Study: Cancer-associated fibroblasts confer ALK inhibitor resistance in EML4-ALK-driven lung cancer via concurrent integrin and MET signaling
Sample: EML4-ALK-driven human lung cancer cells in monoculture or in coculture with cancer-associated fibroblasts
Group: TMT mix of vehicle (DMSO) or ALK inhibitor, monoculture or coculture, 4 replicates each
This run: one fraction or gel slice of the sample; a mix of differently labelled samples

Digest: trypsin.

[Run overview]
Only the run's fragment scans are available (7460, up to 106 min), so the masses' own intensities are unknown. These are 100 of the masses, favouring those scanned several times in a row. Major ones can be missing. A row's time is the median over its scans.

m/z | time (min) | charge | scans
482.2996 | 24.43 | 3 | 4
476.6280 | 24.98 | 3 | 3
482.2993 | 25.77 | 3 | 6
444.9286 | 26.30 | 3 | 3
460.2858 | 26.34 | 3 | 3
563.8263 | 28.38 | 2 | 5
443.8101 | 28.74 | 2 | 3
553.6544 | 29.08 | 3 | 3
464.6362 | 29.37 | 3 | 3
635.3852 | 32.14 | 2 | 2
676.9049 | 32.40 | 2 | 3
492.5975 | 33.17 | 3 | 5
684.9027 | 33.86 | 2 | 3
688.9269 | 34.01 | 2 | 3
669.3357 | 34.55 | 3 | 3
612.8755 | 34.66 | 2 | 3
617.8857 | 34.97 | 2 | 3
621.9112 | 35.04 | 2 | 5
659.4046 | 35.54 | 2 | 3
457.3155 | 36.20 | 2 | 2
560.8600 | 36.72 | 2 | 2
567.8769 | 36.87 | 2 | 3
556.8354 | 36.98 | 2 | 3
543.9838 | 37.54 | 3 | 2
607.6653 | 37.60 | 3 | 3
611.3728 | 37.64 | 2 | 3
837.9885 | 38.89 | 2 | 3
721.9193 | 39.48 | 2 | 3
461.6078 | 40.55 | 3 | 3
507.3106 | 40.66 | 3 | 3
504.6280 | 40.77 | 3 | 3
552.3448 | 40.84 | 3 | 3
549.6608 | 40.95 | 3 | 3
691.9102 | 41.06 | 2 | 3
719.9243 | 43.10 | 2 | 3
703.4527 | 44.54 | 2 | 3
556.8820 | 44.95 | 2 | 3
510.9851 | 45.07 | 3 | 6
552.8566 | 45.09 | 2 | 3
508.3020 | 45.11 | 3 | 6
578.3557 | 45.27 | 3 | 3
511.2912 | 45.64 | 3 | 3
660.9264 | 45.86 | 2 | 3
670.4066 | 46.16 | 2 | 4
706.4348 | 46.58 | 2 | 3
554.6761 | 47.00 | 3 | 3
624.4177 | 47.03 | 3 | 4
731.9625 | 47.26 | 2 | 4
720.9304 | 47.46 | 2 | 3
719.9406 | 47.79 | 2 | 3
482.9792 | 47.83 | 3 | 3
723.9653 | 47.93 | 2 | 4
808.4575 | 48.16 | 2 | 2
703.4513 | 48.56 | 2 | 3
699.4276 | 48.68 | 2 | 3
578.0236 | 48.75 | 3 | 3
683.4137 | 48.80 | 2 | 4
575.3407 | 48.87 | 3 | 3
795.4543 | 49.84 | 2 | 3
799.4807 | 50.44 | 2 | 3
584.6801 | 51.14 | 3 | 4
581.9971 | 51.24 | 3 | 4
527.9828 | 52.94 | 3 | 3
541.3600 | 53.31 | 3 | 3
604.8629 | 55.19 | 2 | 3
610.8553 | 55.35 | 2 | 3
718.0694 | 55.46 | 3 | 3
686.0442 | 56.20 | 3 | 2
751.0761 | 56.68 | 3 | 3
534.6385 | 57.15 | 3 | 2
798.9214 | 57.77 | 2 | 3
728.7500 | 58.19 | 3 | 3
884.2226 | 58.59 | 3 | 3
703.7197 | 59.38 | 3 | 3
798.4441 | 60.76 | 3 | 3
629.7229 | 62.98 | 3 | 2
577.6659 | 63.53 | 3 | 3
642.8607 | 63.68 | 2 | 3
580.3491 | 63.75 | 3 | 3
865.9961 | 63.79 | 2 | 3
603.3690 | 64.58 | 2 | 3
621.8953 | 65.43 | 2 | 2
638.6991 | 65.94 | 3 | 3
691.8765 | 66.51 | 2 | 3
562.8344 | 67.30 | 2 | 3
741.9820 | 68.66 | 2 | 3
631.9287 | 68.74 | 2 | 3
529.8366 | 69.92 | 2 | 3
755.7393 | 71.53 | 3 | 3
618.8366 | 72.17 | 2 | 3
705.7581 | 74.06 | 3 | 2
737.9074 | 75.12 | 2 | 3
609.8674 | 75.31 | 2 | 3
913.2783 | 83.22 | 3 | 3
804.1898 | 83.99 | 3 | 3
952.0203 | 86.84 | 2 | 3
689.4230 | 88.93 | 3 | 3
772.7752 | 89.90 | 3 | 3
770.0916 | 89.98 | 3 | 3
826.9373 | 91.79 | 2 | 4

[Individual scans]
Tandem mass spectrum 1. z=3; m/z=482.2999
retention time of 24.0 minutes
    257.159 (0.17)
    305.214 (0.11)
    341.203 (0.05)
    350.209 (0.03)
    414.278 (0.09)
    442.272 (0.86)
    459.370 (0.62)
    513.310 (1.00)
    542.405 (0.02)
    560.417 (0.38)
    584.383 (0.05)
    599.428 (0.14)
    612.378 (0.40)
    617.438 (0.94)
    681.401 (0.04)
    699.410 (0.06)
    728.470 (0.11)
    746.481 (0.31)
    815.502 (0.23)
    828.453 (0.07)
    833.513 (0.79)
Marked peaks:
| m/z | ion |
|---|---|
| 513.31 | y(4) |
| 257.16 | y(4)++ |
| 612.38 | y(5) |
| 699.41 | y(6) |
| 350.21 | y(6)++ |
| 681.40 | y(6)-H2O |
| 341.20 | y(6)-H2O++ |
| 305.21 | tag ion |
Rank 1: (tmtpro)-ILASGSVQLPR (strong)
Source protein: Protein sidekick-2 (SDK2, Q58EX2)

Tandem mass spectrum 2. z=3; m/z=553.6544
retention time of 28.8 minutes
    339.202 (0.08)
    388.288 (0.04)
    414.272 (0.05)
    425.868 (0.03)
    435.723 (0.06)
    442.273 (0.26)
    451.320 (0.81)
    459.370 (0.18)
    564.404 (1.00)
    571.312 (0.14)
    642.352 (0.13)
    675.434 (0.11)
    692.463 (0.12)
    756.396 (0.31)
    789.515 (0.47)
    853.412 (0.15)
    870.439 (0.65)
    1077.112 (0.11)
Marked peaks:
| m/z | ion |
|---|---|
| 451.32 | y(1) |
| 564.40 | y(2) |
| 692.46 | y(3) |
| 789.52 | y(4) |
| 442.27 | b(1) |
| 571.31 | b(2) |
| 642.35 | b(3) |
| 756.40 | b(4) |
| 870.44 | b(5) |
| 435.72 | b(5)++ |
| 675.43 | y(3)-NH3 |
| 853.41 | b(5)-NH3 |
| 339.20 | internal PQL |
Rank 1: (tmtpro)-HEANNPQLK(tmtpro) (very strong)
Source protein: Stress-induced-phosphoprotein 1 (STIP1, P31948)

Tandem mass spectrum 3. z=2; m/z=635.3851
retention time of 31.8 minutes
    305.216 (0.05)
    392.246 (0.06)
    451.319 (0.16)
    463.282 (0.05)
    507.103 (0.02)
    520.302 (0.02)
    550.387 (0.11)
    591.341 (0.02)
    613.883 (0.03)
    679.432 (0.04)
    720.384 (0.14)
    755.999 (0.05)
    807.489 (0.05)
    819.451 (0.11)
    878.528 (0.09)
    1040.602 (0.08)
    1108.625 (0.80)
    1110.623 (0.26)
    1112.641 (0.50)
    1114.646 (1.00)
Marked peaks:
| m/z | ion |
|---|---|
| 451.32 | y(1) |
| 550.39 | y(2) |
| 679.43 | y(3) |
| 807.49 | y(5) |
| 878.53 | y(6) |
| 392.25 | b(1) |
| 463.28 | b(2) |
| 520.30 | b(3) |
| 591.34 | b(4) |
| 720.38 | b(5) |
| 819.45 | b(6) |
| 305.22 | tag ion |
Rank 1: (tmtpro)-SAGAEVK(tmtpro) (very strong)
Source protein: Transforming acidic coiled-coil-containing protein 1 (TACC1, O75410)

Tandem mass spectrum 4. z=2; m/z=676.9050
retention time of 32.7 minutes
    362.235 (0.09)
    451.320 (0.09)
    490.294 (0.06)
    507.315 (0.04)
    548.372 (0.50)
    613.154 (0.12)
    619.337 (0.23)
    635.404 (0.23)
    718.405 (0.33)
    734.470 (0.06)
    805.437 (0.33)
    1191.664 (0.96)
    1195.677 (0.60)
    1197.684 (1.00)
Marked peaks:
| m/z | ion |
|---|---|
| 451.32 | y(1) |
| 548.37 | y(2) |
| 635.40 | y(3) |
| 734.47 | y(4) |
| 362.24 | b(1) |
| 490.29 | b(2) |
| 619.34 | b(3) |
| 718.41 | b(4) |
| 805.44 | b(5) |
Rank 1: (tmtpro)-GQEVSPK(tmtpro) (very strong)
Source protein: Ubiquitin carboxyl-terminal hydrolase isozyme L1 (UCHL1, P09936)

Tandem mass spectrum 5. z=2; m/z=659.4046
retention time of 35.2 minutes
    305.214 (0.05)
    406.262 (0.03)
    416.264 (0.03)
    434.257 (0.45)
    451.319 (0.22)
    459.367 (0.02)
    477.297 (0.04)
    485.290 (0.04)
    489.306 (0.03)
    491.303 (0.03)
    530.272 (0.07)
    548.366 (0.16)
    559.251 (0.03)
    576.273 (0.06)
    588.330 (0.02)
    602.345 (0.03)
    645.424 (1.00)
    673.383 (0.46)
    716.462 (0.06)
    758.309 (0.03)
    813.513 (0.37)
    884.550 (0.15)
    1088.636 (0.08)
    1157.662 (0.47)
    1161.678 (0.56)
Marked peaks:
| m/z | ion |
|---|---|
| 451.32 | y(1) |
| 645.42 | y(3) |
| 716.46 | y(4) |
| 813.51 | y(5) |
| 884.55 | y(6) |
| 434.26 | b(1) |
| 602.35 | b(3) |
| 673.38 | b(4) |
| 406.26 | a(1) |
| 477.30 | a(2) |
| 305.21 | tag ion |
Rank 1: (tmtpro)-EAPAPPK(tmtpro) (strong) / (tmtpro)-EPAAPPK(tmtpro) (very weak)
The evidence is split between these peptides.
Source protein: Large ribosomal subunit protein uL23 (RPL23A, P62750)

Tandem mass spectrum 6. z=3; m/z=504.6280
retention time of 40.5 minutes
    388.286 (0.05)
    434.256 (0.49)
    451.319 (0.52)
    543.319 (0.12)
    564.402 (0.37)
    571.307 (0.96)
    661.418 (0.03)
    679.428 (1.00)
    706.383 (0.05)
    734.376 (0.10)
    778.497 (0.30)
Marked peaks:
| m/z | ion |
|---|---|
| 451.32 | y(1) |
| 564.40 | y(2) |
| 679.43 | y(3) |
| 778.50 | y(4) |
| 434.26 | b(1) |
| 734.38 | b(3) |
| 661.42 | y(3)-H2O |
| 543.32 | a(2) |
| 706.38 | a(3) |
Rank 1: (tmtpro)-EHYVDLK(tmtpro) (very strong)
Source protein: Nucleoside diphosphate kinase A (NME1, P15531) (or a close relative)

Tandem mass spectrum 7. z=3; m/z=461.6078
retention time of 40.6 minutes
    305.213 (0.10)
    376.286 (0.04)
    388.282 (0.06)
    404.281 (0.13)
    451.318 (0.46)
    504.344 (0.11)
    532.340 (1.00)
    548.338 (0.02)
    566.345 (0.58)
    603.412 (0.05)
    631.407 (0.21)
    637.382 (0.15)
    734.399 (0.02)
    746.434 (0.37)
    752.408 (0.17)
Marked peaks:
| m/z | ion |
|---|---|
| 451.32 | y(1) |
| 566.35 | y(2) |
| 637.38 | y(3) |
| 752.41 | y(4) |
| 404.28 | b(1) |
| 532.34 | b(3) |
| 631.41 | b(4) |
| 746.43 | b(5) |
| 548.34 | y(2)-H2O |
| 734.40 | y(4)-H2O |
| 376.29 | a(1) |
| 504.34 | a(3) |
| 603.41 | a(4) |
| 305.21 | tag ion |
Rank 1: (tmtpro)-VGAVDADK(tmtpro) (very strong)
Source protein: Protein disulfide-isomerase A6 (PDIA6, Q15084)

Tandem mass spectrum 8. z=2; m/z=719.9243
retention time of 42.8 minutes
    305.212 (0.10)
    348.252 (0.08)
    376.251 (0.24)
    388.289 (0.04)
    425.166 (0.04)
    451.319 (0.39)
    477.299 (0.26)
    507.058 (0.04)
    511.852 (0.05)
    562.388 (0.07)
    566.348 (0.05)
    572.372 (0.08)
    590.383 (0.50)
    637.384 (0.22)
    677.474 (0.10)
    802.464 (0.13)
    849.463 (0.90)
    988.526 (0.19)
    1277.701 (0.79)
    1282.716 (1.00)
Marked peaks:
| m/z | ion |
|---|---|
| 451.32 | y(1) |
| 566.35 | y(2) |
| 637.38 | y(3) |
| 849.46 | y(5) |
| 376.25 | b(1) |
| 477.30 | b(2) |
| 590.38 | b(3) |
| 802.46 | b(5) |
| 988.53 | b(7) |
| 572.37 | b(3)-H2O |
| 348.25 | a(1) |
| 562.39 | a(3) |
| 305.21 | tag ion |
Rank 1: (tmtpro)-ATLPDADK(tmtpro) (very strong)
Source protein: Alpha-actinin-1 (ACTN1, P12814)

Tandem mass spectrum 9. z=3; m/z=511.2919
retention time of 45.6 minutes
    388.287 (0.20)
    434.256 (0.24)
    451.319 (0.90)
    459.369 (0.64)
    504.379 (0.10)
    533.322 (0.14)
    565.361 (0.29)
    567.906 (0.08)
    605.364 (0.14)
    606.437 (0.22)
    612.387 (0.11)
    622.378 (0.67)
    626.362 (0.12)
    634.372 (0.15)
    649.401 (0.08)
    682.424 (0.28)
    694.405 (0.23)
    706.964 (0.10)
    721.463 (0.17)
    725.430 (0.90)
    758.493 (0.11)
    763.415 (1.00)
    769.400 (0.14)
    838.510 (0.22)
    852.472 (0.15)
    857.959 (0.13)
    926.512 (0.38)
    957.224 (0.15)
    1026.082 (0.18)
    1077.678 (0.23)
Marked peaks:
| m/z | ion |
|---|---|
| 451.32 | y(1) |
| 565.36 | y(2) |
| 622.38 | y(3) |
| 434.26 | b(1) |
| 533.32 | b(2) |
| 634.37 | b(3) |
| 763.42 | b(4) |
Rank 1: (tmtpro)-EVTEFGNK(tmtpro) (very strong)
Source protein: Prostaglandin E synthase 2 (PTGES2, Q9H7Z7)

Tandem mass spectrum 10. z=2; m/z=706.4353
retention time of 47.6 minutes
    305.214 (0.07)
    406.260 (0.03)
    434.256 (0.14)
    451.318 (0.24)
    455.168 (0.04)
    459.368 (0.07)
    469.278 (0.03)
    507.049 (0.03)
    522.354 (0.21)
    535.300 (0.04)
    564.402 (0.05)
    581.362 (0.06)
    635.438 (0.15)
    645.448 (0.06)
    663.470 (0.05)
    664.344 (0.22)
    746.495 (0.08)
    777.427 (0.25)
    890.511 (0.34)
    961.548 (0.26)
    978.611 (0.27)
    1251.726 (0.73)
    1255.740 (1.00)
Marked peaks:
| m/z | ion |
|---|---|
| 451.32 | y(1) |
| 522.35 | y(2) |
| 635.44 | y(3) |
| 978.61 | y(6) |
| 434.26 | b(1) |
| 535.30 | b(2) |
| 664.34 | b(3) |
| 777.43 | b(4) |
| 890.51 | b(5) |
| 961.55 | b(6) |
| 406.26 | a(1) |
| 305.21 | tag ion |
Rank 1: (tmtpro)-ETEILAK(tmtpro) (very strong)
Source protein: Microtubule-actin cross-linking factor 1, isoforms 1/2/3/4/5 (MACF1, Q9UPN3)

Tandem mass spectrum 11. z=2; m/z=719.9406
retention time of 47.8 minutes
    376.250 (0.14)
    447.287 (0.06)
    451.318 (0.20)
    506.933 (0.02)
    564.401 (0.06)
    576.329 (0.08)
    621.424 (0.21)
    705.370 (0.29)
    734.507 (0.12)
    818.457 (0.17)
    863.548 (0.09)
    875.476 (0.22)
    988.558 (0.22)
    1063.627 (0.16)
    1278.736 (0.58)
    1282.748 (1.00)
Marked peaks:
| m/z | ion |
|---|---|
| 451.32 | y(1) |
| 564.40 | y(2) |
| 621.42 | y(3) |
| 734.51 | y(4) |
| 863.55 | y(5) |
| 1063.63 | y(7) |
| 376.25 | b(1) |
| 447.29 | b(2) |
| 576.33 | b(3) |
| 705.37 | b(4) |
| 818.46 | b(5) |
| 875.48 | b(6) |
| 988.56 | b(7) |
Rank 1: (tmtpro)-AAEEIGIK(tmtpro) (very strong)
Source protein: C-1-tetrahydrofolate synthase, cytoplasmic (MTHFD1, P11586)

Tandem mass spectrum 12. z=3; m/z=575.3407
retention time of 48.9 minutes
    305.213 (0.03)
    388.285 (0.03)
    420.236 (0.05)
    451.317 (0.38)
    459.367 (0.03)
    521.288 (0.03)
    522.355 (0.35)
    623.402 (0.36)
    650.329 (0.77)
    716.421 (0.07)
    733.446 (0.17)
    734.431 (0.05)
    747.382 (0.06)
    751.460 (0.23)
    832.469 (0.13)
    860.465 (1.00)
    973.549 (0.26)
Marked peaks:
| m/z | ion |
|---|---|
| 451.32 | y(1) |
| 522.36 | y(2) |
| 623.40 | y(3) |
| 751.46 | y(4) |
| 420.24 | b(1) |
| 521.29 | b(2) |
| 650.33 | b(3) |
| 747.38 | b(4) |
| 860.47 | b(5) |
| 973.55 | b(6) |
| 733.45 | y(4)-H2O |
| 734.43 | y(4)-NH3 |
| 832.47 | a(5) |
| 305.21 | tag ion |
Rank 1: (tmtpro)-DTEPLIQTAK(tmtpro) (very strong)
Source protein: T-complex protein 1 subunit epsilon (CCT5, P48643)

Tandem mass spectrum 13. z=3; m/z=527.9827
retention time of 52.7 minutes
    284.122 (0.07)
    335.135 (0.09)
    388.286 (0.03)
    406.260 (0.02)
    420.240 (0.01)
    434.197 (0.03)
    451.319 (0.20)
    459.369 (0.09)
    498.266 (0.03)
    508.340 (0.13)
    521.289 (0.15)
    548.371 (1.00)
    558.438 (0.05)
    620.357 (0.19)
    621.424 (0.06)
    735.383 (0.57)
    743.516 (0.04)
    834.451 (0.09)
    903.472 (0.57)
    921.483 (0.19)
Marked peaks:
| m/z | ion |
|---|---|
| 451.32 | y(1) |
| 548.37 | y(2) |
| 406.26 | b(1) |
| 521.29 | b(2) |
| 620.36 | b(3) |
| 735.38 | b(4) |
| 834.45 | b(5) |
| 921.48 | b(6) |
| 903.47 | b(6)-H2O |
Rank 1: (tmtpro)-TDVDVSLPK(tmtpro) (very strong)
Source protein: Neuroblast differentiation-associated protein AHNAK (AHNAK, Q09666)

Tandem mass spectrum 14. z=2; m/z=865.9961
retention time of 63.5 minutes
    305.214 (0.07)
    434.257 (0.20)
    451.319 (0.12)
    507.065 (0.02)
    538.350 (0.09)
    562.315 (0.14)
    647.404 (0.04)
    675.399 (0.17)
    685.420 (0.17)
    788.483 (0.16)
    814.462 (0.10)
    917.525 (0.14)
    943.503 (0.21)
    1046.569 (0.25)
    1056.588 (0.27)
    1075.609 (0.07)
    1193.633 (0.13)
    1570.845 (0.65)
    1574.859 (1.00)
Marked peaks:
| m/z | ion |
|---|---|
| 451.32 | y(1) |
| 538.35 | y(2) |
| 685.42 | y(3) |
| 814.46 | y(4) |
| 943.50 | y(5) |
| 1056.59 | y(6) |
| 434.26 | b(1) |
| 562.32 | b(2) |
| 675.40 | b(3) |
| 788.48 | b(4) |
| 917.53 | b(5) |
| 1046.57 | b(6) |
| 1193.63 | b(7) |
| 647.40 | a(3) |
| 305.21 | tag ion |
Rank 1: (tmtpro)-EQILEEFSK(tmtpro) (very strong)
Source protein: Heterogeneous nuclear ribonucleoprotein Q (SYNCRIP, O60506)

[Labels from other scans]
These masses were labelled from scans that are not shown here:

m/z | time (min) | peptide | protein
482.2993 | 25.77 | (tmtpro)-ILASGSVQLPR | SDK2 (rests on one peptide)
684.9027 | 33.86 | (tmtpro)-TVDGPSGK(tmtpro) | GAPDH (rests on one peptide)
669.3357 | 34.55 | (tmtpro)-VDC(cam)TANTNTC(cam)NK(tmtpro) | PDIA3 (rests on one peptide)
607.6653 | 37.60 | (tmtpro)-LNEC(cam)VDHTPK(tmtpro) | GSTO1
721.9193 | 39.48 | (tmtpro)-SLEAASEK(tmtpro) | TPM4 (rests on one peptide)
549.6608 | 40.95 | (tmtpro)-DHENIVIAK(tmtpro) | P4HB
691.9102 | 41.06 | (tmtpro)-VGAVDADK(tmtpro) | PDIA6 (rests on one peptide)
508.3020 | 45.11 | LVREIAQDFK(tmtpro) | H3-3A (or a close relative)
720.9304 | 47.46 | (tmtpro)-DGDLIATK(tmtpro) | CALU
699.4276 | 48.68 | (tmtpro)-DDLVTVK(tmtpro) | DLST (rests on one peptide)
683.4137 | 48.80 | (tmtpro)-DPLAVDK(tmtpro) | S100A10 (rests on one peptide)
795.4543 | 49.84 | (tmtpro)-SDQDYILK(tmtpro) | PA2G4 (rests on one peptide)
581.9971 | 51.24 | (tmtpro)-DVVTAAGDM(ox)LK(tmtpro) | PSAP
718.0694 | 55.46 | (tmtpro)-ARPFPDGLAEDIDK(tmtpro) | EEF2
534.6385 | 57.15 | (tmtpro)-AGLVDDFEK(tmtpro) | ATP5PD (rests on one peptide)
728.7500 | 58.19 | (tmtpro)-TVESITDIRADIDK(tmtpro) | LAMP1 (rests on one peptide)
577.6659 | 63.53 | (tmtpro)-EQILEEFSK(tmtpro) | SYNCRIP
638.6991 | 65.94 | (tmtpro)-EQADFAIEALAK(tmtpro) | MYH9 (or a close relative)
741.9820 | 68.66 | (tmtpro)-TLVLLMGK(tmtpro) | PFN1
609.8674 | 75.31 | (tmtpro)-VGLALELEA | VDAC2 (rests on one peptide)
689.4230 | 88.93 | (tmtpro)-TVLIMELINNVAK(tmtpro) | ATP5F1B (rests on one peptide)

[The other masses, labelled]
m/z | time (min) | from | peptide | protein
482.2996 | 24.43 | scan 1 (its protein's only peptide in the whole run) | (tmtpro)-ILASGSVQLPR | SDK2 (rests on one peptide)
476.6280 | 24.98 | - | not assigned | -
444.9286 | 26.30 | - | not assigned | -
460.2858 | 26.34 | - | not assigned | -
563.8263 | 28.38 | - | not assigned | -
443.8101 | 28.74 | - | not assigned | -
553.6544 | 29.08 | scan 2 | (tmtpro)-HEANNPQLK(tmtpro) | STIP1
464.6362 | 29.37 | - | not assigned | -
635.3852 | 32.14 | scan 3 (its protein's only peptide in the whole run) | (tmtpro)-SAGAEVK(tmtpro) | TACC1 (rests on one peptide)
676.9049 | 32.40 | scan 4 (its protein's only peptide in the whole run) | (tmtpro)-GQEVSPK(tmtpro) | UCHL1 (rests on one peptide)
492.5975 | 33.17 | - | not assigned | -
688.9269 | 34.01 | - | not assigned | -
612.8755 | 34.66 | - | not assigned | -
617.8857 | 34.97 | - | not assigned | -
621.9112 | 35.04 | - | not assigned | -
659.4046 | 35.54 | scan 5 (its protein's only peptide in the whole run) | (tmtpro)-EAPAPPK(tmtpro) | RPL23A (rests on one peptide)
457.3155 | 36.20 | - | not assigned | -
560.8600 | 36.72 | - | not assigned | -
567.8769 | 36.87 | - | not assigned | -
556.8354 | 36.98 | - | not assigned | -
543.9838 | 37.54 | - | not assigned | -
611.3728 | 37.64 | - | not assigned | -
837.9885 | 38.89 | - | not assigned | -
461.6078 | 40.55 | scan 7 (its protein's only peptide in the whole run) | (tmtpro)-VGAVDADK(tmtpro) | PDIA6 (rests on one peptide)
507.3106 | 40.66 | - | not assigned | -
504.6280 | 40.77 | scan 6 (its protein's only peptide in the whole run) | (tmtpro)-EHYVDLK(tmtpro) | NME1 (or a close relative) (rests on one peptide)
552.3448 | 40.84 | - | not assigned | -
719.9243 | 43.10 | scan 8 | (tmtpro)-ATLPDADK(tmtpro) | ACTN1
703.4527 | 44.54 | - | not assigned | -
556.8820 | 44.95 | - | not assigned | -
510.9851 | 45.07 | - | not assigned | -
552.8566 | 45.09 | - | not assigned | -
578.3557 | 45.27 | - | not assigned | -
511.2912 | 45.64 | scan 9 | (tmtpro)-EVTEFGNK(tmtpro) | PTGES2
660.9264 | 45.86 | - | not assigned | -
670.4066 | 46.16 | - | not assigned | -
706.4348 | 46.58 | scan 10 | (tmtpro)-ETEILAK(tmtpro) | MACF1
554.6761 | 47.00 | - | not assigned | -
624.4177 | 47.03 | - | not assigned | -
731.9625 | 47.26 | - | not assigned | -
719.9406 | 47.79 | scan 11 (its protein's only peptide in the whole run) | (tmtpro)-AAEEIGIK(tmtpro) | MTHFD1 (rests on one peptide)
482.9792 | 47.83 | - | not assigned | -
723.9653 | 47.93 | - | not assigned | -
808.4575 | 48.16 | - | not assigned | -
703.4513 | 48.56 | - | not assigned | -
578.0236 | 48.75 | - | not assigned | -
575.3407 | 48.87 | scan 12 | (tmtpro)-DTEPLIQTAK(tmtpro) | CCT5
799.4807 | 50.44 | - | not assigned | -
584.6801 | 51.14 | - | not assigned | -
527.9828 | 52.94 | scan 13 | (tmtpro)-TDVDVSLPK(tmtpro) | AHNAK
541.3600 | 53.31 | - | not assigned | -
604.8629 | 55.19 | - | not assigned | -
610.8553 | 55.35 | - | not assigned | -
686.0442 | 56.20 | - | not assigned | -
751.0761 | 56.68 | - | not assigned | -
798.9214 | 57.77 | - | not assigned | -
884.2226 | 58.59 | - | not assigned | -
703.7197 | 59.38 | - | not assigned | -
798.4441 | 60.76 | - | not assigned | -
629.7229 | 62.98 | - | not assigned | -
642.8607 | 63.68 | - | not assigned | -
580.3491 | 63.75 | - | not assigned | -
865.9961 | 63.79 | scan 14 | (tmtpro)-EQILEEFSK(tmtpro) | SYNCRIP
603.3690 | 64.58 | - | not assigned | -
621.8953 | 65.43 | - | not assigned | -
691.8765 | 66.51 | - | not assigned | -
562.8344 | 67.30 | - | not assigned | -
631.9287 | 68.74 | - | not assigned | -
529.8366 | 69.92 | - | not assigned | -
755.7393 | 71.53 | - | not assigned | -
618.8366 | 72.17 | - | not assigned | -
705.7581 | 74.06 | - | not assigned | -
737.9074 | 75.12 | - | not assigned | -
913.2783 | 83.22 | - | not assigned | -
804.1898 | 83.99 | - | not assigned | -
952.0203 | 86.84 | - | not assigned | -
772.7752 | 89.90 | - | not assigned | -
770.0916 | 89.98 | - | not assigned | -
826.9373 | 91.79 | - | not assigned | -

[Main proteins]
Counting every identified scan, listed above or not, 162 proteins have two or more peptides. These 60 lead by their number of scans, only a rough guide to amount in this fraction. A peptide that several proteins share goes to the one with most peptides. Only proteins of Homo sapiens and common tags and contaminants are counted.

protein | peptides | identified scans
Neuroblast differentiation-associated protein AHNAK (AHNAK, Q09666) | 12 | 32
Calumenin (CALU, O43852) | 3 | 14
Myosin-9 (MYH9, P35579) | 7 | 12
Glutathione S-transferase omega-1 (GSTO1, P78417) | 5 | 12
Microtubule-actin cross-linking factor 1, isoforms 1/2/3/4/5 (MACF1, Q9UPN3) | 8 | 10
Profilin-1 (PFN1, P07737) | 3 | 10
Ribosome-binding protein 1 (RRBP1, Q9P2E9) | 7 | 9
Spectrin alpha chain, non-erythrocytic 1 (SPTAN1, Q13813) | 5 | 9
Histone H3.3 (H3-3A, P84243) (or a close relative) | 2 | 9
Cytoplasmic dynein 1 heavy chain 1 (DYNC1H1, Q14204) | 5 | 7
Early endosome antigen 1 (EEA1, Q15075) | 5 | 7
Calnexin (CANX, P27824) | 3 | 7
Elongation factor 2 (EEF2, P13639) | 2 | 7
Kinectin (KTN1, Q86UP2) | 4 | 6
Alpha-actinin-1 (ACTN1, P12814) | 3 | 6
Protein disulfide-isomerase (P4HB, P07237) | 2 | 6
Major vault protein (MVP, Q14764) | 2 | 6
Translocon-associated protein subunit alpha (SSR1, P43307) | 2 | 6
Nucleoprotein TPR (TPR, P12270) | 5 | 5
Laminin subunit beta-1 (LAMB1, P07942) | 4 | 5
Myoferlin (MYOF, Q9NZM1) | 3 | 5
Glutaminase kidney isoform, mitochondrial (GLS, O94925) | 3 | 5
Kinesin-1 heavy chain (KIF5B, P33176) | 3 | 5
Prostaglandin E synthase 2 (PTGES2, Q9H7Z7) | 3 | 5
Peptidyl-prolyl cis-trans isomerase FKBP10 (FKBP10, Q96AY3) | 3 | 5
Talin-1 (TLN1, Q9Y490) | 3 | 5
STE20-like serine/threonine-protein kinase (SLK, Q9H2G2) | 3 | 5
Spectrin beta chain, non-erythrocytic 1 (SPTBN1, Q01082) | 2 | 5
T-complex protein 1 subunit beta (CCT2, P78371) | 2 | 5
Small ribosomal subunit protein eS4, X isoform (RPS4X, P62701) | 2 | 5
Annexin A2 (ANXA2, P07355) (or a close relative) | 2 | 5
Sarcoplasmic/endoplasmic reticulum calcium ATPase 2 (ATP2A2, P16615) | 2 | 5
Rho-associated protein kinase 2 (ROCK2, O75116) | 4 | 4
Golgin subfamily A member 4 (GOLGA4, Q13439) | 4 | 4
Structural maintenance of chromosomes protein 2 (SMC2, O95347) | 4 | 4
Coatomer subunit beta' (COPB2, P35606) | 3 | 4
Heat shock cognate 71 kDa protein (HSPA8, P11142) | 3 | 4
Proteasome activator complex subunit 1 (PSME1, Q06323) | 3 | 4
Filamin-A (FLNA, P21333) | 3 | 4
Microtubule-associated protein 1B (MAP1B, P46821) | 3 | 4
Nuclear mitotic apparatus protein 1 (NUMA1, Q14980) | 3 | 4
Exportin-2 (CSE1L, P55060) | 3 | 4
Integrin beta-5 (ITGB5, P18084) | 3 | 4
Heterogeneous nuclear ribonucleoprotein Q (SYNCRIP, O60506) | 2 | 4
Plectin (PLEC, Q15149) | 2 | 4
Cytoskeleton-associated protein 4 (CKAP4, Q07065) | 2 | 4
Vesicle-fusing ATPase (NSF, P46459) | 2 | 4
Sorting and assembly machinery component 50 homolog (SAMM50, Q9Y512) | 2 | 4
ATP-binding cassette sub-family E member 1 (ABCE1, P61221) | 2 | 4
T-complex protein 1 subunit epsilon (CCT5, P48643) | 2 | 4
Alpha-actinin-4 (ACTN4, O43707) | 2 | 4
60 kDa heat shock protein, mitochondrial (HSPD1, P10809) | 2 | 4
Eukaryotic translation initiation factor 5B (EIF5B, O60841) | 2 | 4
Glucose-6-phosphate isomerase (GPI, P06744) | 2 | 4
Prosaposin (PSAP, P07602) | 2 | 4
Adenylyl cyclase-associated protein 1 (CAP1, Q01518) | 2 | 4
Nuclear migration protein nudC (NUDC, Q9Y266) | 2 | 4
Radixin (RDX, P35241) | 2 | 4
2,4-dienoyl-CoA reductase [(3E)-enoyl-CoA-producing], mitochondrial (DECR1, Q16698) | 3 | 3
Ankycorbin (RAI14, Q9P0K7) | 3 | 3